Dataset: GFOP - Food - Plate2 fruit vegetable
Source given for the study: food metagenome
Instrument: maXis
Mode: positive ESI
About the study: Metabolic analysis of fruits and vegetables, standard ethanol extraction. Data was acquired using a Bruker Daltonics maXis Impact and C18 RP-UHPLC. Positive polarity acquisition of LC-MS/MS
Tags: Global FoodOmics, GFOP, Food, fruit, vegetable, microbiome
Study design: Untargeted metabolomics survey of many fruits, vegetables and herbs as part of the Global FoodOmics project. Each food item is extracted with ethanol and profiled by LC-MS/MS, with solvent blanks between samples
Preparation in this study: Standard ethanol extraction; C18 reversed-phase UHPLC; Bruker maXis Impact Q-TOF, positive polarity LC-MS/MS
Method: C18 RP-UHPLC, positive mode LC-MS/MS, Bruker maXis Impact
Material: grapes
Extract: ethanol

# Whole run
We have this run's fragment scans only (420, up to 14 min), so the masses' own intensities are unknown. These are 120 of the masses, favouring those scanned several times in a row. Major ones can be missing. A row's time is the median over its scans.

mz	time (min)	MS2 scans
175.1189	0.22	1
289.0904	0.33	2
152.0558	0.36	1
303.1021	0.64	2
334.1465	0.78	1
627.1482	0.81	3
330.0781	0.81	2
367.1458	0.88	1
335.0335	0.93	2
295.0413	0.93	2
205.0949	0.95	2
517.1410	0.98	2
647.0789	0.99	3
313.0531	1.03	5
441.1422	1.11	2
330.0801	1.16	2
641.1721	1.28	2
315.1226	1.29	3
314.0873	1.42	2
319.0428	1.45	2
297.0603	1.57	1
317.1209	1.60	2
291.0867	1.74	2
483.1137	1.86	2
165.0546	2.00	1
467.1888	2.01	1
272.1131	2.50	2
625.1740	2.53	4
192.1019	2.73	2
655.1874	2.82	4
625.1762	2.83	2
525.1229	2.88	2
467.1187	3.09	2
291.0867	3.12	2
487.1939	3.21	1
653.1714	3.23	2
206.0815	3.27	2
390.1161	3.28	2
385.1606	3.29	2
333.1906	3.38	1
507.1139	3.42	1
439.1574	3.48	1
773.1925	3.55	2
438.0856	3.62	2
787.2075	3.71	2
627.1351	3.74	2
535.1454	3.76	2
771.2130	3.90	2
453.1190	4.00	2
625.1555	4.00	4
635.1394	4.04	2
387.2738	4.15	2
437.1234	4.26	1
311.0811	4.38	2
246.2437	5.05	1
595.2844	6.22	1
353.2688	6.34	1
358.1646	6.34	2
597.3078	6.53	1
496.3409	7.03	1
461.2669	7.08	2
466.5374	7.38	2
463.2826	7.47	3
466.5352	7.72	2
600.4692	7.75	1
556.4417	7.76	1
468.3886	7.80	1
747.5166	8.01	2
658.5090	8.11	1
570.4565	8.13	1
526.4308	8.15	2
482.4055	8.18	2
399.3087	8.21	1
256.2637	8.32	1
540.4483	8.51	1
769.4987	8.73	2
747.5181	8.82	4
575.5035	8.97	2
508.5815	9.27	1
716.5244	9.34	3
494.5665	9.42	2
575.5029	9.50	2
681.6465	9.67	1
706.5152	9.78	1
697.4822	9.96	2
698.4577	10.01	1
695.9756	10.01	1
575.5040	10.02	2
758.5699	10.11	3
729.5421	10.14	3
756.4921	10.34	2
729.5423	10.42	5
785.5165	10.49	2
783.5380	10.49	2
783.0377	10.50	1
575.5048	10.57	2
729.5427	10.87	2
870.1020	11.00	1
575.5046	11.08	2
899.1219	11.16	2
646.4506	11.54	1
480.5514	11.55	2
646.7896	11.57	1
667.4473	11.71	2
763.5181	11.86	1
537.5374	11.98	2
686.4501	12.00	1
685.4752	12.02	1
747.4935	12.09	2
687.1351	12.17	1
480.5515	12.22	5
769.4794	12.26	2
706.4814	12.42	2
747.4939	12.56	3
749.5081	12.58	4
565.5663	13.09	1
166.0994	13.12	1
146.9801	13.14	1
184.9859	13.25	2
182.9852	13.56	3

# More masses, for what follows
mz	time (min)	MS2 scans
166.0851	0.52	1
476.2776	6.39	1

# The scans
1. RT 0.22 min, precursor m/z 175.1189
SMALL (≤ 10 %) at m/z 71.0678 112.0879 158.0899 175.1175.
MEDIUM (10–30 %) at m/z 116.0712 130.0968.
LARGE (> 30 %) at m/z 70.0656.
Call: [M+H]+ of C6H14N4O2, probably Arginine, NC(N)=NCCCC(N)C(=O)O. (p = 0.85).
Fragment ions: 70.0656 C4H8N+ (C2H7N3O2 lost) | 116.0712 C5H10NO2+ from *CCCC(N)C(=O)O | 130.0968 C5H12N3O+ (CH3NO lost) | 175.1175 C6H15N4O2+ precursor
Chance of each structure for C6H14N4O2 [M+H]+: Arginine, NC(N)=NCCCC(N)C(=O)O (85%) | none of these (15%)

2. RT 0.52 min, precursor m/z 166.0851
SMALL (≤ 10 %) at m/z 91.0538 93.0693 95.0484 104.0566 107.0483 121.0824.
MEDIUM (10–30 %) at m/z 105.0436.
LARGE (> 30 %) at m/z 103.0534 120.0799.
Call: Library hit: Phenylalanine; C9H11NO2; [M+H]+; NC(Cc1ccccc1)C(=O)O. Compound class: Organic acids and derivatives > Carboxylic acids and derivatives.
Fragment ions: 91.0538 C7H7+ benzyl/tropylium | 93.0693 C7H9+ from *Cc1ccccc1 | 95.0484 C6H7O+ (C3H5NO lost) | 103.0534 C8H7+ (CH5NO2 lost) | 120.0799 C8H10N+ phenylalanine immonium

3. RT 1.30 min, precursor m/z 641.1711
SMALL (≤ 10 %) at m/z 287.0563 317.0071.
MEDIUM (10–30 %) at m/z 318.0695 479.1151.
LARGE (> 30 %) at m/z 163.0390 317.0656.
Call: Likely Isorhamnetin-3,7-di-O-glucoside, COc1cc(-c2oc3cc(OC4OC(CO)C(O)C(O)C4O)cc(O)c3c(=O)c2OC2OC(CO)C(O)C(O)C2O)ccc1O or a close isomer (C28H32O17, [M+H]+). (p = 0.85). Likely class: Flavonoids.
Fragment ions: 163.0390 C9H7O3+ | 287.0563 C15H11O6+ | 317.0656 C16H13O7+ | 479.1151 C22H23O12+ (C6H10O5 lost)

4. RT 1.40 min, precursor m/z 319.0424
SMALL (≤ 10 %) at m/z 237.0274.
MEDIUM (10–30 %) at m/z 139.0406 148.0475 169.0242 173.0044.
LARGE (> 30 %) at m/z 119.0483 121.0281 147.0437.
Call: [M+Na]+ of C13H12O8, probably Coutaric acid, O=C(C=Cc1ccc(O)cc1)OC(C(=O)O)C(O)C(=O)O. (p = 0.72). Likely class: Cinnamic acids and derivatives.
Fragment ions: 119.0483 C8H7O+ from *C=Cc1ccc(O)cc1 | 121.0281 C7H5O2+ (C6H7NaO6 lost) | 147.0437 C9H7O2+ coumaroyl acylium | 173.0044 C4H6NaO6+ (C9H6O2 lost)
Chance of each structure for C13H12O8 [M+Na]+: Coutaric acid, O=C(C=Cc1ccc(O)cc1)OC(C(=O)O)C(O)C(=O)O (72%) | O=C(C=Cc1ccc(O)cc1)OC(=O)C(O)C(O)C(=O)O (3%) | none of these (25%)

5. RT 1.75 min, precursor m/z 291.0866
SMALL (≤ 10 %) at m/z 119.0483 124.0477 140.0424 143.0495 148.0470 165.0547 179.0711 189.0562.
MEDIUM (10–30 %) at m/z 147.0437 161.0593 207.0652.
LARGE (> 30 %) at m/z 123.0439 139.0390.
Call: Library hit: epicatechin; C15H14O6; [M+H]+; Oc1cc(O)c2c(c1)OC(c1ccc(O)c(O)c1)C(O)C2. The isomer 3`,4,4`,5,7-Pentahydroxyflavan (Oc1cc(O)c2c(c1)OC(c1ccc(O)c(O)c1)CC2O) fits about as well. (Phenylpropanoids and polyketides / Flavonoids).
Fragment ions: 119.0483 C8H7O+ (C7H8O5 lost) | 123.0439 C7H7O2+ (C8H8O4 lost) | 139.0390 C7H7O3+ (C8H8O3 lost) | 143.0495 C10H7O+ (C5H8O5 lost) | 147.0437 C9H7O2+ (C6H8O4 lost) | 161.0593 C10H9O2+ (C5H6O4 lost) | 165.0547 C9H9O3+ (C6H6O3 lost) | 179.0711 C10H11O3+ (C5H4O3 lost) | 207.0652 C11H11O4+ (C4H4O2 lost)

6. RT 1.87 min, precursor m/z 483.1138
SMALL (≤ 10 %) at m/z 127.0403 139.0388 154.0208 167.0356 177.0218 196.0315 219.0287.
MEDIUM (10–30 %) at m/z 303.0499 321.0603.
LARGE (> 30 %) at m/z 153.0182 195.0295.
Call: [M+H]+ of C21H22O13; a weak lead is O=C1c2c(O)cc(O)cc2OC(c2cc(O)c(O)c(OC3OC(CO)C(O)C(O)C3O)c2)C1O or something close to it. (p = 0.50).
Fragment ions: 139.0388 C7H7O3+ | 153.0182 C7H5O4+ | 195.0295 C9H7O5+ | 219.0287 C11H7O5+ | 303.0499 C15H11O7+ (C6H12O6 lost) | 321.0603 C15H13O8+ (C6H10O5 lost)

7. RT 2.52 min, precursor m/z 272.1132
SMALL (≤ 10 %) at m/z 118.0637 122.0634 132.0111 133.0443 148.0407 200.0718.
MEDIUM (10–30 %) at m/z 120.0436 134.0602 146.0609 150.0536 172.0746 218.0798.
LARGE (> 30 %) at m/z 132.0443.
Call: [M+H]+ of C12H17NO6; best candidate, uncertain: O=C(O)c1ccccc1NCC(O)C(O)C(O)CO. (p = 0.70).
Fragment ions: 120.0436 C7H6NO+ (C5H12O5 lost) | 132.0443 C8H6NO+ | 134.0602 C8H8NO+ (C4H10O5 lost) | 146.0609 C9H8NO+ | 172.0746 C11H10NO+ | 200.0718 C12H10NO2+ | 218.0798 C12H12NO3+ (3 H2O lost)
Chance of each structure for C12H17NO6 [M+H]+: O=C(O)c1ccccc1NCC(O)C(O)C(O)CO (70%) | none of these (30%)

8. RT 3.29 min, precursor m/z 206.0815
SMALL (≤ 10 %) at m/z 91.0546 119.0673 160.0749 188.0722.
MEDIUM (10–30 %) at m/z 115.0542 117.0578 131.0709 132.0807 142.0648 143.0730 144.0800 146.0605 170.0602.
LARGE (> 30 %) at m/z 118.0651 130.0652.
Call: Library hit: Indolelactic acid; C11H11NO3; [M+H]+; O=C(O)C(O)Cc1c[nH]c2ccccc12. Compound class: Organoheterocyclic compounds > Indoles and derivatives.
Fragment ions: 91.0546 C7H7+ (C4H5NO3 lost) | 115.0542 C9H7+ (C2H5NO3 lost) | 117.0578 C8H7N+• | 118.0651 C8H8N+ from *c1c[nH]c2ccccc12 | 130.0652 C9H8N+ indolylmethyl (quinolinium) | 132.0807 C9H10N+ from *Cc1c[nH]c2ccccc12 | 142.0648 C10H8N+ (CH2O2 + H2O lost) | 143.0730 C10H9N+• | 144.0800 C10H10N+ (CH2O3 lost) | 146.0605 C9H8NO+ (C2H4O2 lost) | 160.0749 C10H10NO+ (CH2O2 lost) | 170.0602 C11H8NO+ (2 H2O lost)

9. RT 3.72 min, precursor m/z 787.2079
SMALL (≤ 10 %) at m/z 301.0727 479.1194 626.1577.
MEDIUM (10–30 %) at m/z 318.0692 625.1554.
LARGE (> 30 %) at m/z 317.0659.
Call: [M]+ of C37H39O19; a weak lead is Petunidin 3-(6''-p-coumarylglucoside)-5-glucoside, COc1cc(-c2[o+]c3cc(O)cc(OC4OC(CO)C(O)C(O)C4O)c3cc2OC2OC(COC(=O)C=Cc3ccc(O)cc3)C(O)C(O)C2O)cc(O)c1O or something close to it. (p = 0.52). Likely class: Flavonoids.
Fragment ions: 301.0727 C16H13O6+ | 317.0659 C16H13O7+ | 479.1194 C22H23O12+ | 625.1554 C31H29O14+ (C6H10O5 lost)
Chance of each structure for C37H39O19 [M]+: Petunidin 3-(6''-p-coumarylglucoside)-5-glucoside, COc1cc(-c2[o+]c3cc(O)cc(OC4OC(CO)C(O)C(O)C4O)c3cc2OC2OC(COC(=O)C=Cc3ccc(O)cc3)C(O)C(O)C2O)cc(O)c1O (29%) | COc1cc(-c2[o+]c3cc(O)cc(OC4OC(CO)C(O)C(O)C4O)c3cc2OC2OC(CO)C(OC(=O)C=Cc3ccc(O)cc3)C(O)C2O)cc(O)c1O (7%) | none of these (64%)

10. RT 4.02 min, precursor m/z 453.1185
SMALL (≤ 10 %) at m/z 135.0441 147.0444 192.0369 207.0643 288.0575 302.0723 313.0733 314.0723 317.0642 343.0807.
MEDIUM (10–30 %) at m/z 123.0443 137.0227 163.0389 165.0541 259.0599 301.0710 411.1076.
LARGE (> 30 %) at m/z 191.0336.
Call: [M+H]+ of C24H20O9; best candidate, uncertain: Cinchonain-Ib, O=C1CC(c2ccc(O)c(O)c2)c2c(cc(O)c3c2OC(c2ccc(O)c(O)c2)C(O)C3)O1. (p = 0.66). Likely class: Flavonoids.
Fragment ions: 123.0443 C7H7O2+ | 135.0441 C8H7O2+ | 137.0227 C7H5O3+ | 147.0444 C9H7O2+ | 163.0389 C9H7O3+ | 165.0541 C9H9O3+ | 191.0336 C10H7O4+ | 207.0643 C11H11O4+ | 259.0599 C14H11O5+ (C10H10O4 lost) | 301.0710 C16H13O6+ (C8H8O3 lost) | 343.0807 C18H15O7+ (C6H6O2 lost) | 411.1076 C22H19O8+ (C2H2O lost)
Chance of each structure for C24H20O9 [M+H]+: Cinchonain-Ib, O=C1CC(c2ccc(O)c(O)c2)c2c(cc(O)c3c2OC(c2ccc(O)c(O)c2)C(O)C3)O1 (66%) | cinchonain Id, O=C1CC(c2ccc(O)c(O)c2)c2c(O)cc3c(c2O1)CC(O)C(c1ccc(O)c(O)c1)O3 (5%) | O=C1CC(c2ccc(O)c(O)c2)c2c(cc3c(c2O)CC(O)C(c2ccc(O)c(O)c2)O3)O1 (4%) | none of these (25%)

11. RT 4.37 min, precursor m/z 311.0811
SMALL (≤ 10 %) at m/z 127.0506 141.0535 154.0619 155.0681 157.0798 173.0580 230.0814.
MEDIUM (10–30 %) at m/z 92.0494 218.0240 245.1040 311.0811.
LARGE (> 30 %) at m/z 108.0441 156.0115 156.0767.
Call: [M+H]+ of C12H14N4O4S, probably Sulfadimethoxine, COc1cc(NS(=O)(=O)c2ccc(N)cc2)nc(OC)n1. (p = 0.79). Likely class: Benzene and substituted derivatives.
Fragment ions: 92.0494 C6H6N+ from *c1ccc(N)cc1 | 108.0441 C6H6NO+ | 154.0619 C6H8N3O2+ from *Nc1cc(OC)nc(OC)n1 | 156.0115 C6H6NO2S+ from *S(=O)(=O)c1ccc(N)cc1 | 156.0767 C6H10N3O2+ from *Nc1cc(OC)nc(OC)n1 | 218.0240 C6H8N3O4S+ from *S(=O)(=O)Nc1cc(OC)nc(OC)n1 | 245.1040 C12H13N4O2+ (H2O2S lost) | 311.0811 C12H15N4O4S+ precursor
Chance of each structure for C12H14N4O4S [M+H]+: Sulfadimethoxine, COc1cc(NS(=O)(=O)c2ccc(N)cc2)nc(OC)n1 (79%) | sulphamoprine, COc1cc(OC)nc(NS(=O)(=O)c2ccc(N)cc2)n1 (9%) | Sulfadoxine, COc1ncnc(NS(=O)(=O)c2ccc(N)cc2)c1OC (5%) | none of these (7%)

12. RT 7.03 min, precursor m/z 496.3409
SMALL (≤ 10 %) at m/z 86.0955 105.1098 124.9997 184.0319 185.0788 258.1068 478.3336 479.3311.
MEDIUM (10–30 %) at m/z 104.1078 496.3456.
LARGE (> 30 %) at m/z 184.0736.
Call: [M+H]+ of LPC 16:0, C24H50NO7P (rule-based lipid annotation).
Fragment ions: 86.0955 C5H12N+ | 104.1078 C5H14NO+ | 124.9997 C2H6O4P+ | 184.0736 C5H15NO4P+

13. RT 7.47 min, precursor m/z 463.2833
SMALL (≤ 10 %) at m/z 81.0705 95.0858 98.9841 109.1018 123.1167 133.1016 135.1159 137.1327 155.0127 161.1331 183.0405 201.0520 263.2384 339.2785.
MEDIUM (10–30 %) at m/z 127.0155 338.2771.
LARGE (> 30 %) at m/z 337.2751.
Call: [M+H]+ of C23H43O7P; a weak lead is CCCCCC=CCC=CCCCCCCCC(=O)OCC(O)COP(=O)(O)OCC or something close to it. (p = 0.53). Likely class: Glycerophospholipids.
Fragment ions: 81.0705 C6H9+ | 95.0858 C7H11+ | 98.9841 H4O4P+ | 109.1018 C8H13+ | 123.1167 C9H15+ | 127.0155 C2H8O4P+ | 183.0405 C5H12O5P+ | 201.0520 C5H14O6P+ | 263.2384 C18H31O+ | 337.2751 C21H37O3+ (C2H7O4P lost)
Chance of each structure for C23H43O7P [M+H]+: CCCCCC=CCC=CCCCCCCCC(=O)OCC(O)COP(=O)(O)OCC (41%) | CCCCCC=CCC=CCCCCCCCC(=O)OC(CO)COP(=O)(O)OCC (in silico) (5%) | none of these (54%)

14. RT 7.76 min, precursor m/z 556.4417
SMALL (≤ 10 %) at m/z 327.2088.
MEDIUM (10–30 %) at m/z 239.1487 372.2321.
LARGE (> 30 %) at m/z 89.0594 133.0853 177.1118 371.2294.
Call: Likely Octaethylene glycol monododecyl ether, CCCCCCCCCCCCOCCOCCOCCOCCOCCOCCOCCOCCO or a close isomer (C28H58O9, [M+NH4]+). (p = 0.75). Likely class: Organooxygen compounds.
Fragment ions: 89.0594 C4H9O2+ | 133.0853 C6H13O3+ | 177.1118 C8H17O4+ | 239.1487 C10H23O6+ | 371.2294 C16H35O9+ (C12H27N lost)

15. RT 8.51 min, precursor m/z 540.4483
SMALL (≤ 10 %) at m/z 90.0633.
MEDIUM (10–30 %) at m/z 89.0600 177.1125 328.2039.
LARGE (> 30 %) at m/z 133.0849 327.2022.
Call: [M+NH4]+ of C28H58O8; a weak lead is CCCCCCCCCCCCCCOCCOCCOCCOCCOCCOCCOCCO or something close to it. (p = 0.59).
Fragment ions: 327.2022 C14H31O8+

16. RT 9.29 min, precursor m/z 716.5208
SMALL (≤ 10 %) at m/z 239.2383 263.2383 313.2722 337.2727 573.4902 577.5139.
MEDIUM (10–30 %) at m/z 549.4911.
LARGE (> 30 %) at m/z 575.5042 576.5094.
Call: Lipid: PE 34:2 (C39H74NO8P, [M+H]+).
Fragment ions: 239.2383 C16H31O+ | 263.2383 C18H31O+ | 313.2722 C19H37O3+ | 337.2727 C21H37O3+ | 573.4902 C37H65O4+ | 575.5042 C37H67O4+ (C2H8NO4P lost)

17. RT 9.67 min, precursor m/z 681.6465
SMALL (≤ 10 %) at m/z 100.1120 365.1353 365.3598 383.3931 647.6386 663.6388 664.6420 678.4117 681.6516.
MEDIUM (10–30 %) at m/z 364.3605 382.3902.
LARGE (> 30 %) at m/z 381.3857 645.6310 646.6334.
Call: [M+H]+ of C42H84N2O4; a weak lead is CCCCCCC(O)CCCCCCCCCCC(=O)NCCCCCCNC(=O)CCCCCCCCCCC(O)CCCCCC or something close to it. (p = 0.51).
Fragment ions: 100.1120 C6H14N+ | 381.3857 C24H49N2O+ | 645.6310 C42H81N2O2+ (2 H2O lost) | 663.6388 C42H83N2O3+ (H2O lost) | 681.6516 C42H85N2O4+ precursor

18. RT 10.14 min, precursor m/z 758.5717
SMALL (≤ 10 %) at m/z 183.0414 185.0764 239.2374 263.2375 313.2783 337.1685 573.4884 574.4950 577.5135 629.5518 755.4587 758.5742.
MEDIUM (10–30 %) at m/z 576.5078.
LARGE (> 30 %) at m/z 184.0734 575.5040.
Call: [M+H]+ of PC 34:2, C42H80NO8P (rule-based lipid annotation). Only the total of carbons and double bonds is known.
Fragment ions: 183.0414 C5H12O5P+ | 184.0734 C5H15NO4P+ | 573.4884 C37H65O4+ | 575.5040 C37H67O4+ (C5H14NO4P lost) | 758.5742 C42H81NO8P+ precursor

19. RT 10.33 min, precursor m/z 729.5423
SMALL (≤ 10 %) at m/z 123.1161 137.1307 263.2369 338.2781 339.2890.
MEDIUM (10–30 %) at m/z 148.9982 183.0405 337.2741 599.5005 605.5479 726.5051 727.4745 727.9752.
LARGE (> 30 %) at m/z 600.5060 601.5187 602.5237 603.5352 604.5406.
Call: [M+H]+ of C41H77O8P; a weak lead is CCCCCC=CCC=CCCCCCCCC(=O)OC(COC(=O)CCCCCCCCCCCCCCCCC)COP(=O)(O)OCC or something close to it. (p = 0.63).
Fragment ions: 123.1161 C9H15+ | 183.0405 C5H12O5P+ | 263.2369 C18H31O+ | 337.2741 C21H37O3+ | 339.2890 C21H39O3+ | 599.5005 C39H67O4+ | 601.5187 C39H69O4+ | 603.5352 C39H71O4+ (C2H7O4P lost) | 605.5479 C39H73O4+ (C2H5O4P lost)

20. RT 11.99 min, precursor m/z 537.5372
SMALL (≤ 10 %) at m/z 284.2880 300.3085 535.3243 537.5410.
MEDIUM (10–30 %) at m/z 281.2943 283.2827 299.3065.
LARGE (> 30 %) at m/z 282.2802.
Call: [M+H]+ of C34H68N2O2; a weak lead is N-[2-(hexadecanoylamino)ethyl]hexadecanamide, CCCCCCCCCCCCCCCC(=O)NCCNC(=O)CCCCCCCCCCCCCCC or something close to it. (p = 0.68).
Fragment ions: 281.2943 C18H37N2+ | 282.2802 C18H36NO+ | 299.3065 C18H39N2O+ | 537.5410 C34H69N2O2+ precursor

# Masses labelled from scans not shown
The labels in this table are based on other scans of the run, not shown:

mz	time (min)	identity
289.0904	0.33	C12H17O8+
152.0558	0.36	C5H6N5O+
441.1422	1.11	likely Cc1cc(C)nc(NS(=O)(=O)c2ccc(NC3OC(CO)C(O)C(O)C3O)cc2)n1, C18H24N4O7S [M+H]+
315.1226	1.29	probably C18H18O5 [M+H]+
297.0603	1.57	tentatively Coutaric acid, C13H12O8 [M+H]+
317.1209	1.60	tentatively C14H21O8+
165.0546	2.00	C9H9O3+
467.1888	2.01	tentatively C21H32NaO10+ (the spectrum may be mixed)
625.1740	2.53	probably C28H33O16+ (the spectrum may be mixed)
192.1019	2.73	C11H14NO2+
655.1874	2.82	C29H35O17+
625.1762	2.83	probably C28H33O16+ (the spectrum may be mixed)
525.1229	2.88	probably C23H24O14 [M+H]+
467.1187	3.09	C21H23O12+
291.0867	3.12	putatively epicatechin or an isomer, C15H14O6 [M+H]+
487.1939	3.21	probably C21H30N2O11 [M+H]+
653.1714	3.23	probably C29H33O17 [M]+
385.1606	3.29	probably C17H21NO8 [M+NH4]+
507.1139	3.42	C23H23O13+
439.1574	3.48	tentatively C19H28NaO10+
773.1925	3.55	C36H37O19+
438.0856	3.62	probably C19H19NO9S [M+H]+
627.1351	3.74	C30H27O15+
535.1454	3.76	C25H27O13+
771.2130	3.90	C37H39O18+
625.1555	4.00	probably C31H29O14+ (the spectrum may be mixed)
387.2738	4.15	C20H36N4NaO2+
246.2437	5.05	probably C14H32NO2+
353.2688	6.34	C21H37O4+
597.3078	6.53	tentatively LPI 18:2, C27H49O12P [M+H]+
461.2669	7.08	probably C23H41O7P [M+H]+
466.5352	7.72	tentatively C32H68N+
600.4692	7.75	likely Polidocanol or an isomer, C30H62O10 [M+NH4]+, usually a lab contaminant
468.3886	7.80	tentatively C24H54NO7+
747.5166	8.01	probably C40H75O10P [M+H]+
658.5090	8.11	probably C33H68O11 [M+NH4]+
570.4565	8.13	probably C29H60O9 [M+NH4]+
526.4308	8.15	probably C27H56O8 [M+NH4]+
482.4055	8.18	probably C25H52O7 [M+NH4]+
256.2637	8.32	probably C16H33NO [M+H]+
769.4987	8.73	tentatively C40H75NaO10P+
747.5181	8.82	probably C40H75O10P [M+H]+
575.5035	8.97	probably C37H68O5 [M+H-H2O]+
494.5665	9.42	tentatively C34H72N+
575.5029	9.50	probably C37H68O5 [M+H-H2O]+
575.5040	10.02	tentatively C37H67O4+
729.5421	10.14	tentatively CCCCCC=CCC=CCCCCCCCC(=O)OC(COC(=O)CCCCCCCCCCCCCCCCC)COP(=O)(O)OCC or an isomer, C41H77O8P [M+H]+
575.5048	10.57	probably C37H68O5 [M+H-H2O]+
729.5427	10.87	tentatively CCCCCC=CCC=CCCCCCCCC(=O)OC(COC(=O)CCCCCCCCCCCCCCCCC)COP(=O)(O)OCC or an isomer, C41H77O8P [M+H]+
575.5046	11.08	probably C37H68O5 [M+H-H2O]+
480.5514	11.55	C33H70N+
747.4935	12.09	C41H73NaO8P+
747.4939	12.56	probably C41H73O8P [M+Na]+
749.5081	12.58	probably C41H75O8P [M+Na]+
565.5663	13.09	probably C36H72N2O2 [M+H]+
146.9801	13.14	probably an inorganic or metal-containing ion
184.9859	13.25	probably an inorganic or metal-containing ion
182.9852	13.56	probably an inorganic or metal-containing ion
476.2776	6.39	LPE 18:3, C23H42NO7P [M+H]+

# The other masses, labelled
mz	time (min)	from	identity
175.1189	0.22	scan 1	likely Arginine, C6H14N4O2 [M+H]+
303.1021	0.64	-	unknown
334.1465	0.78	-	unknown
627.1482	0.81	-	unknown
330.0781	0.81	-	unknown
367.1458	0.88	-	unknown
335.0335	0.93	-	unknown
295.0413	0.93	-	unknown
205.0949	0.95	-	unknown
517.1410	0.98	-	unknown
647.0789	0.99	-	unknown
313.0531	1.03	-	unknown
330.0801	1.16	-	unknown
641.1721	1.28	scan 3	likely Isorhamnetin-3,7-di-O-glucoside or an isomer, C28H32O17 [M+H]+
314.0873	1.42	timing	probably [M+NH4]+ of the molecule that gives 319.0428 (likely Coutaric acid)
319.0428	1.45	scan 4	likely Coutaric acid, C13H12O8 [M+Na]+
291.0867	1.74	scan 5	putatively epicatechin or an isomer, C15H14O6 [M+H]+
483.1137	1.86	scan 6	tentatively O=C1c2c(O)cc(O)cc2OC(c2cc(O)c(O)c(OC3OC(CO)C(O)C(O)C3O)c2)C1O or an isomer, C21H22O13 [M+H]+
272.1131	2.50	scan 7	tentatively O=C(O)c1ccccc1NCC(O)C(O)C(O)CO, C12H17NO6 [M+H]+
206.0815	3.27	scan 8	putatively Indolelactic acid, C11H11NO3 [M+H]+
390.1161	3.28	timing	probably [M+Na]+ of the molecule that gives 385.1606 (C17H21NO8)
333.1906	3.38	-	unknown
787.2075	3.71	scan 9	tentatively Petunidin 3-(6''-p-coumarylglucoside)-5-glucoside or an isomer, C37H39O19 [M]+
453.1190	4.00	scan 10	tentatively Cinchonain-Ib, C24H20O9 [M+H]+
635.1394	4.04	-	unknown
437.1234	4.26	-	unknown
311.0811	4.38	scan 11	likely Sulfadimethoxine, C12H14N4O4S [M+H]+, often an added standard
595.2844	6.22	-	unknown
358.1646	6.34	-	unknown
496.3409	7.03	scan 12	LPC 16:0, C24H50NO7P [M+H]+
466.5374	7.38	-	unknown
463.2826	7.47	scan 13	tentatively CCCCCC=CCC=CCCCCCCCC(=O)OCC(O)COP(=O)(O)OCC or an isomer, C23H43O7P [M+H]+
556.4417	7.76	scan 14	likely Octaethylene glycol monododecyl ether or an isomer, C28H58O9 [M+NH4]+, usually a lab contaminant
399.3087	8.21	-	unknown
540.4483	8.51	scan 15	tentatively CCCCCCCCCCCCCCOCCOCCOCCOCCOCCOCCOCCO or an isomer, C28H58O8 [M+NH4]+, usually a lab contaminant
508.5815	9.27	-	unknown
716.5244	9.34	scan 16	PE 34:2, C39H74NO8P [M+H]+
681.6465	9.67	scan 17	tentatively CCCCCCC(O)CCCCCCCCCCC(=O)NCCCCCCNC(=O)CCCCCCCCCCC(O)CCCCCC or an isomer, C42H84N2O4 [M+H]+, usually a lab contaminant
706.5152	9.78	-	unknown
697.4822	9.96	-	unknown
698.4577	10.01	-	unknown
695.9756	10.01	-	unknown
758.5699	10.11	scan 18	PC 34:2, C42H80NO8P [M+H]+
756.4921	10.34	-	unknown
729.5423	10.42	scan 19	tentatively CCCCCC=CCC=CCCCCCCCC(=O)OC(COC(=O)CCCCCCCCCCCCCCCCC)COP(=O)(O)OCC or an isomer, C41H77O8P [M+H]+
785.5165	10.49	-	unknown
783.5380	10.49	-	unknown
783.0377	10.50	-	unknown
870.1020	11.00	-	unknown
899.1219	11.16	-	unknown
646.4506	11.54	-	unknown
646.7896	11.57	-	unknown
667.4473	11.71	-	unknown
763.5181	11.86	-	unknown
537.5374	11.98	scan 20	tentatively N-[2-(hexadecanoylamino)ethyl]hexadecanamide or an isomer, C34H68N2O2 [M+H]+, usually a lab contaminant
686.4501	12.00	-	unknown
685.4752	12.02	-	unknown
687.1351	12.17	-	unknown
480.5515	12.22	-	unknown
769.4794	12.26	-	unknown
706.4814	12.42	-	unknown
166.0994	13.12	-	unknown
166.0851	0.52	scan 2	putatively Phenylalanine, C9H11NO2 [M+H]+

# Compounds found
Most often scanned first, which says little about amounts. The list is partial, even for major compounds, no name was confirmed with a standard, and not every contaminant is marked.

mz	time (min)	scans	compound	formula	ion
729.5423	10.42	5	tentatively CCCCCC=CCC=CCCCCCCCC(=O)OC(COC(=O)CCCCCCCCCCCCCCCCC)COP(=O)(O)OCC or an isomer	C41H77O8P	[M+H]+
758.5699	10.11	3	PC 34:2	C42H80NO8P	[M+H]+
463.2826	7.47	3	tentatively CCCCCC=CCC=CCCCCCCCC(=O)OCC(O)COP(=O)(O)OCC or an isomer	C23H43O7P	[M+H]+
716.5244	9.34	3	PE 34:2	C39H74NO8P	[M+H]+
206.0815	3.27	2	putatively Indolelactic acid	C11H11NO3	[M+H]+
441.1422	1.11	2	likely Cc1cc(C)nc(NS(=O)(=O)c2ccc(NC3OC(CO)C(O)C(O)C3O)cc2)n1	C18H24N4O7S	[M+H]+
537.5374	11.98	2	tentatively N-[2-(hexadecanoylamino)ethyl]hexadecanamide or an isomer, usually a lab contaminant	C34H68N2O2	[M+H]+
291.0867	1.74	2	putatively epicatechin or an isomer	C15H14O6	[M+H]+
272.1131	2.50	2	tentatively O=C(O)c1ccccc1NCC(O)C(O)C(O)CO	C12H17NO6	[M+H]+
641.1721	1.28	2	likely Isorhamnetin-3,7-di-O-glucoside or an isomer	C28H32O17	[M+H]+
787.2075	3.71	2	tentatively Petunidin 3-(6''-p-coumarylglucoside)-5-glucoside or an isomer	C37H39O19	[M]+
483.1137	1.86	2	tentatively O=C1c2c(O)cc(O)cc2OC(c2cc(O)c(O)c(OC3OC(CO)C(O)C(O)C3O)c2)C1O or an isomer	C21H22O13	[M+H]+
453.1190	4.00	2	tentatively Cinchonain-Ib	C24H20O9	[M+H]+
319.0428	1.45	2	likely Coutaric acid	C13H12O8	[M+Na]+
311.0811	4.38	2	likely Sulfadimethoxine, often an added standard	C12H14N4O4S	[M+H]+
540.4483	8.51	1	tentatively CCCCCCCCCCCCCCOCCOCCOCCOCCOCCOCCOCCO or an isomer, usually a lab contaminant	C28H58O8	[M+NH4]+
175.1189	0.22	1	likely Arginine	C6H14N4O2	[M+H]+
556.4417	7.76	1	likely Octaethylene glycol monododecyl ether or an isomer, usually a lab contaminant	C28H58O9	[M+NH4]+
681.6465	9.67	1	tentatively CCCCCCC(O)CCCCCCCCCCC(=O)NCCCCCCNC(=O)CCCCCCCCCCC(O)CCCCCC or an isomer, usually a lab contaminant	C42H84N2O4	[M+H]+
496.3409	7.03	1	LPC 16:0	C24H50NO7P	[M+H]+
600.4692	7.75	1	likely Polidocanol or an isomer, usually a lab contaminant	C30H62O10	[M+NH4]+
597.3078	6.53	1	tentatively LPI 18:2	C27H49O12P	[M+H]+
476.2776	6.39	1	LPE 18:3	C23H42NO7P	[M+H]+
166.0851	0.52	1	putatively Phenylalanine	C9H11NO2	[M+H]+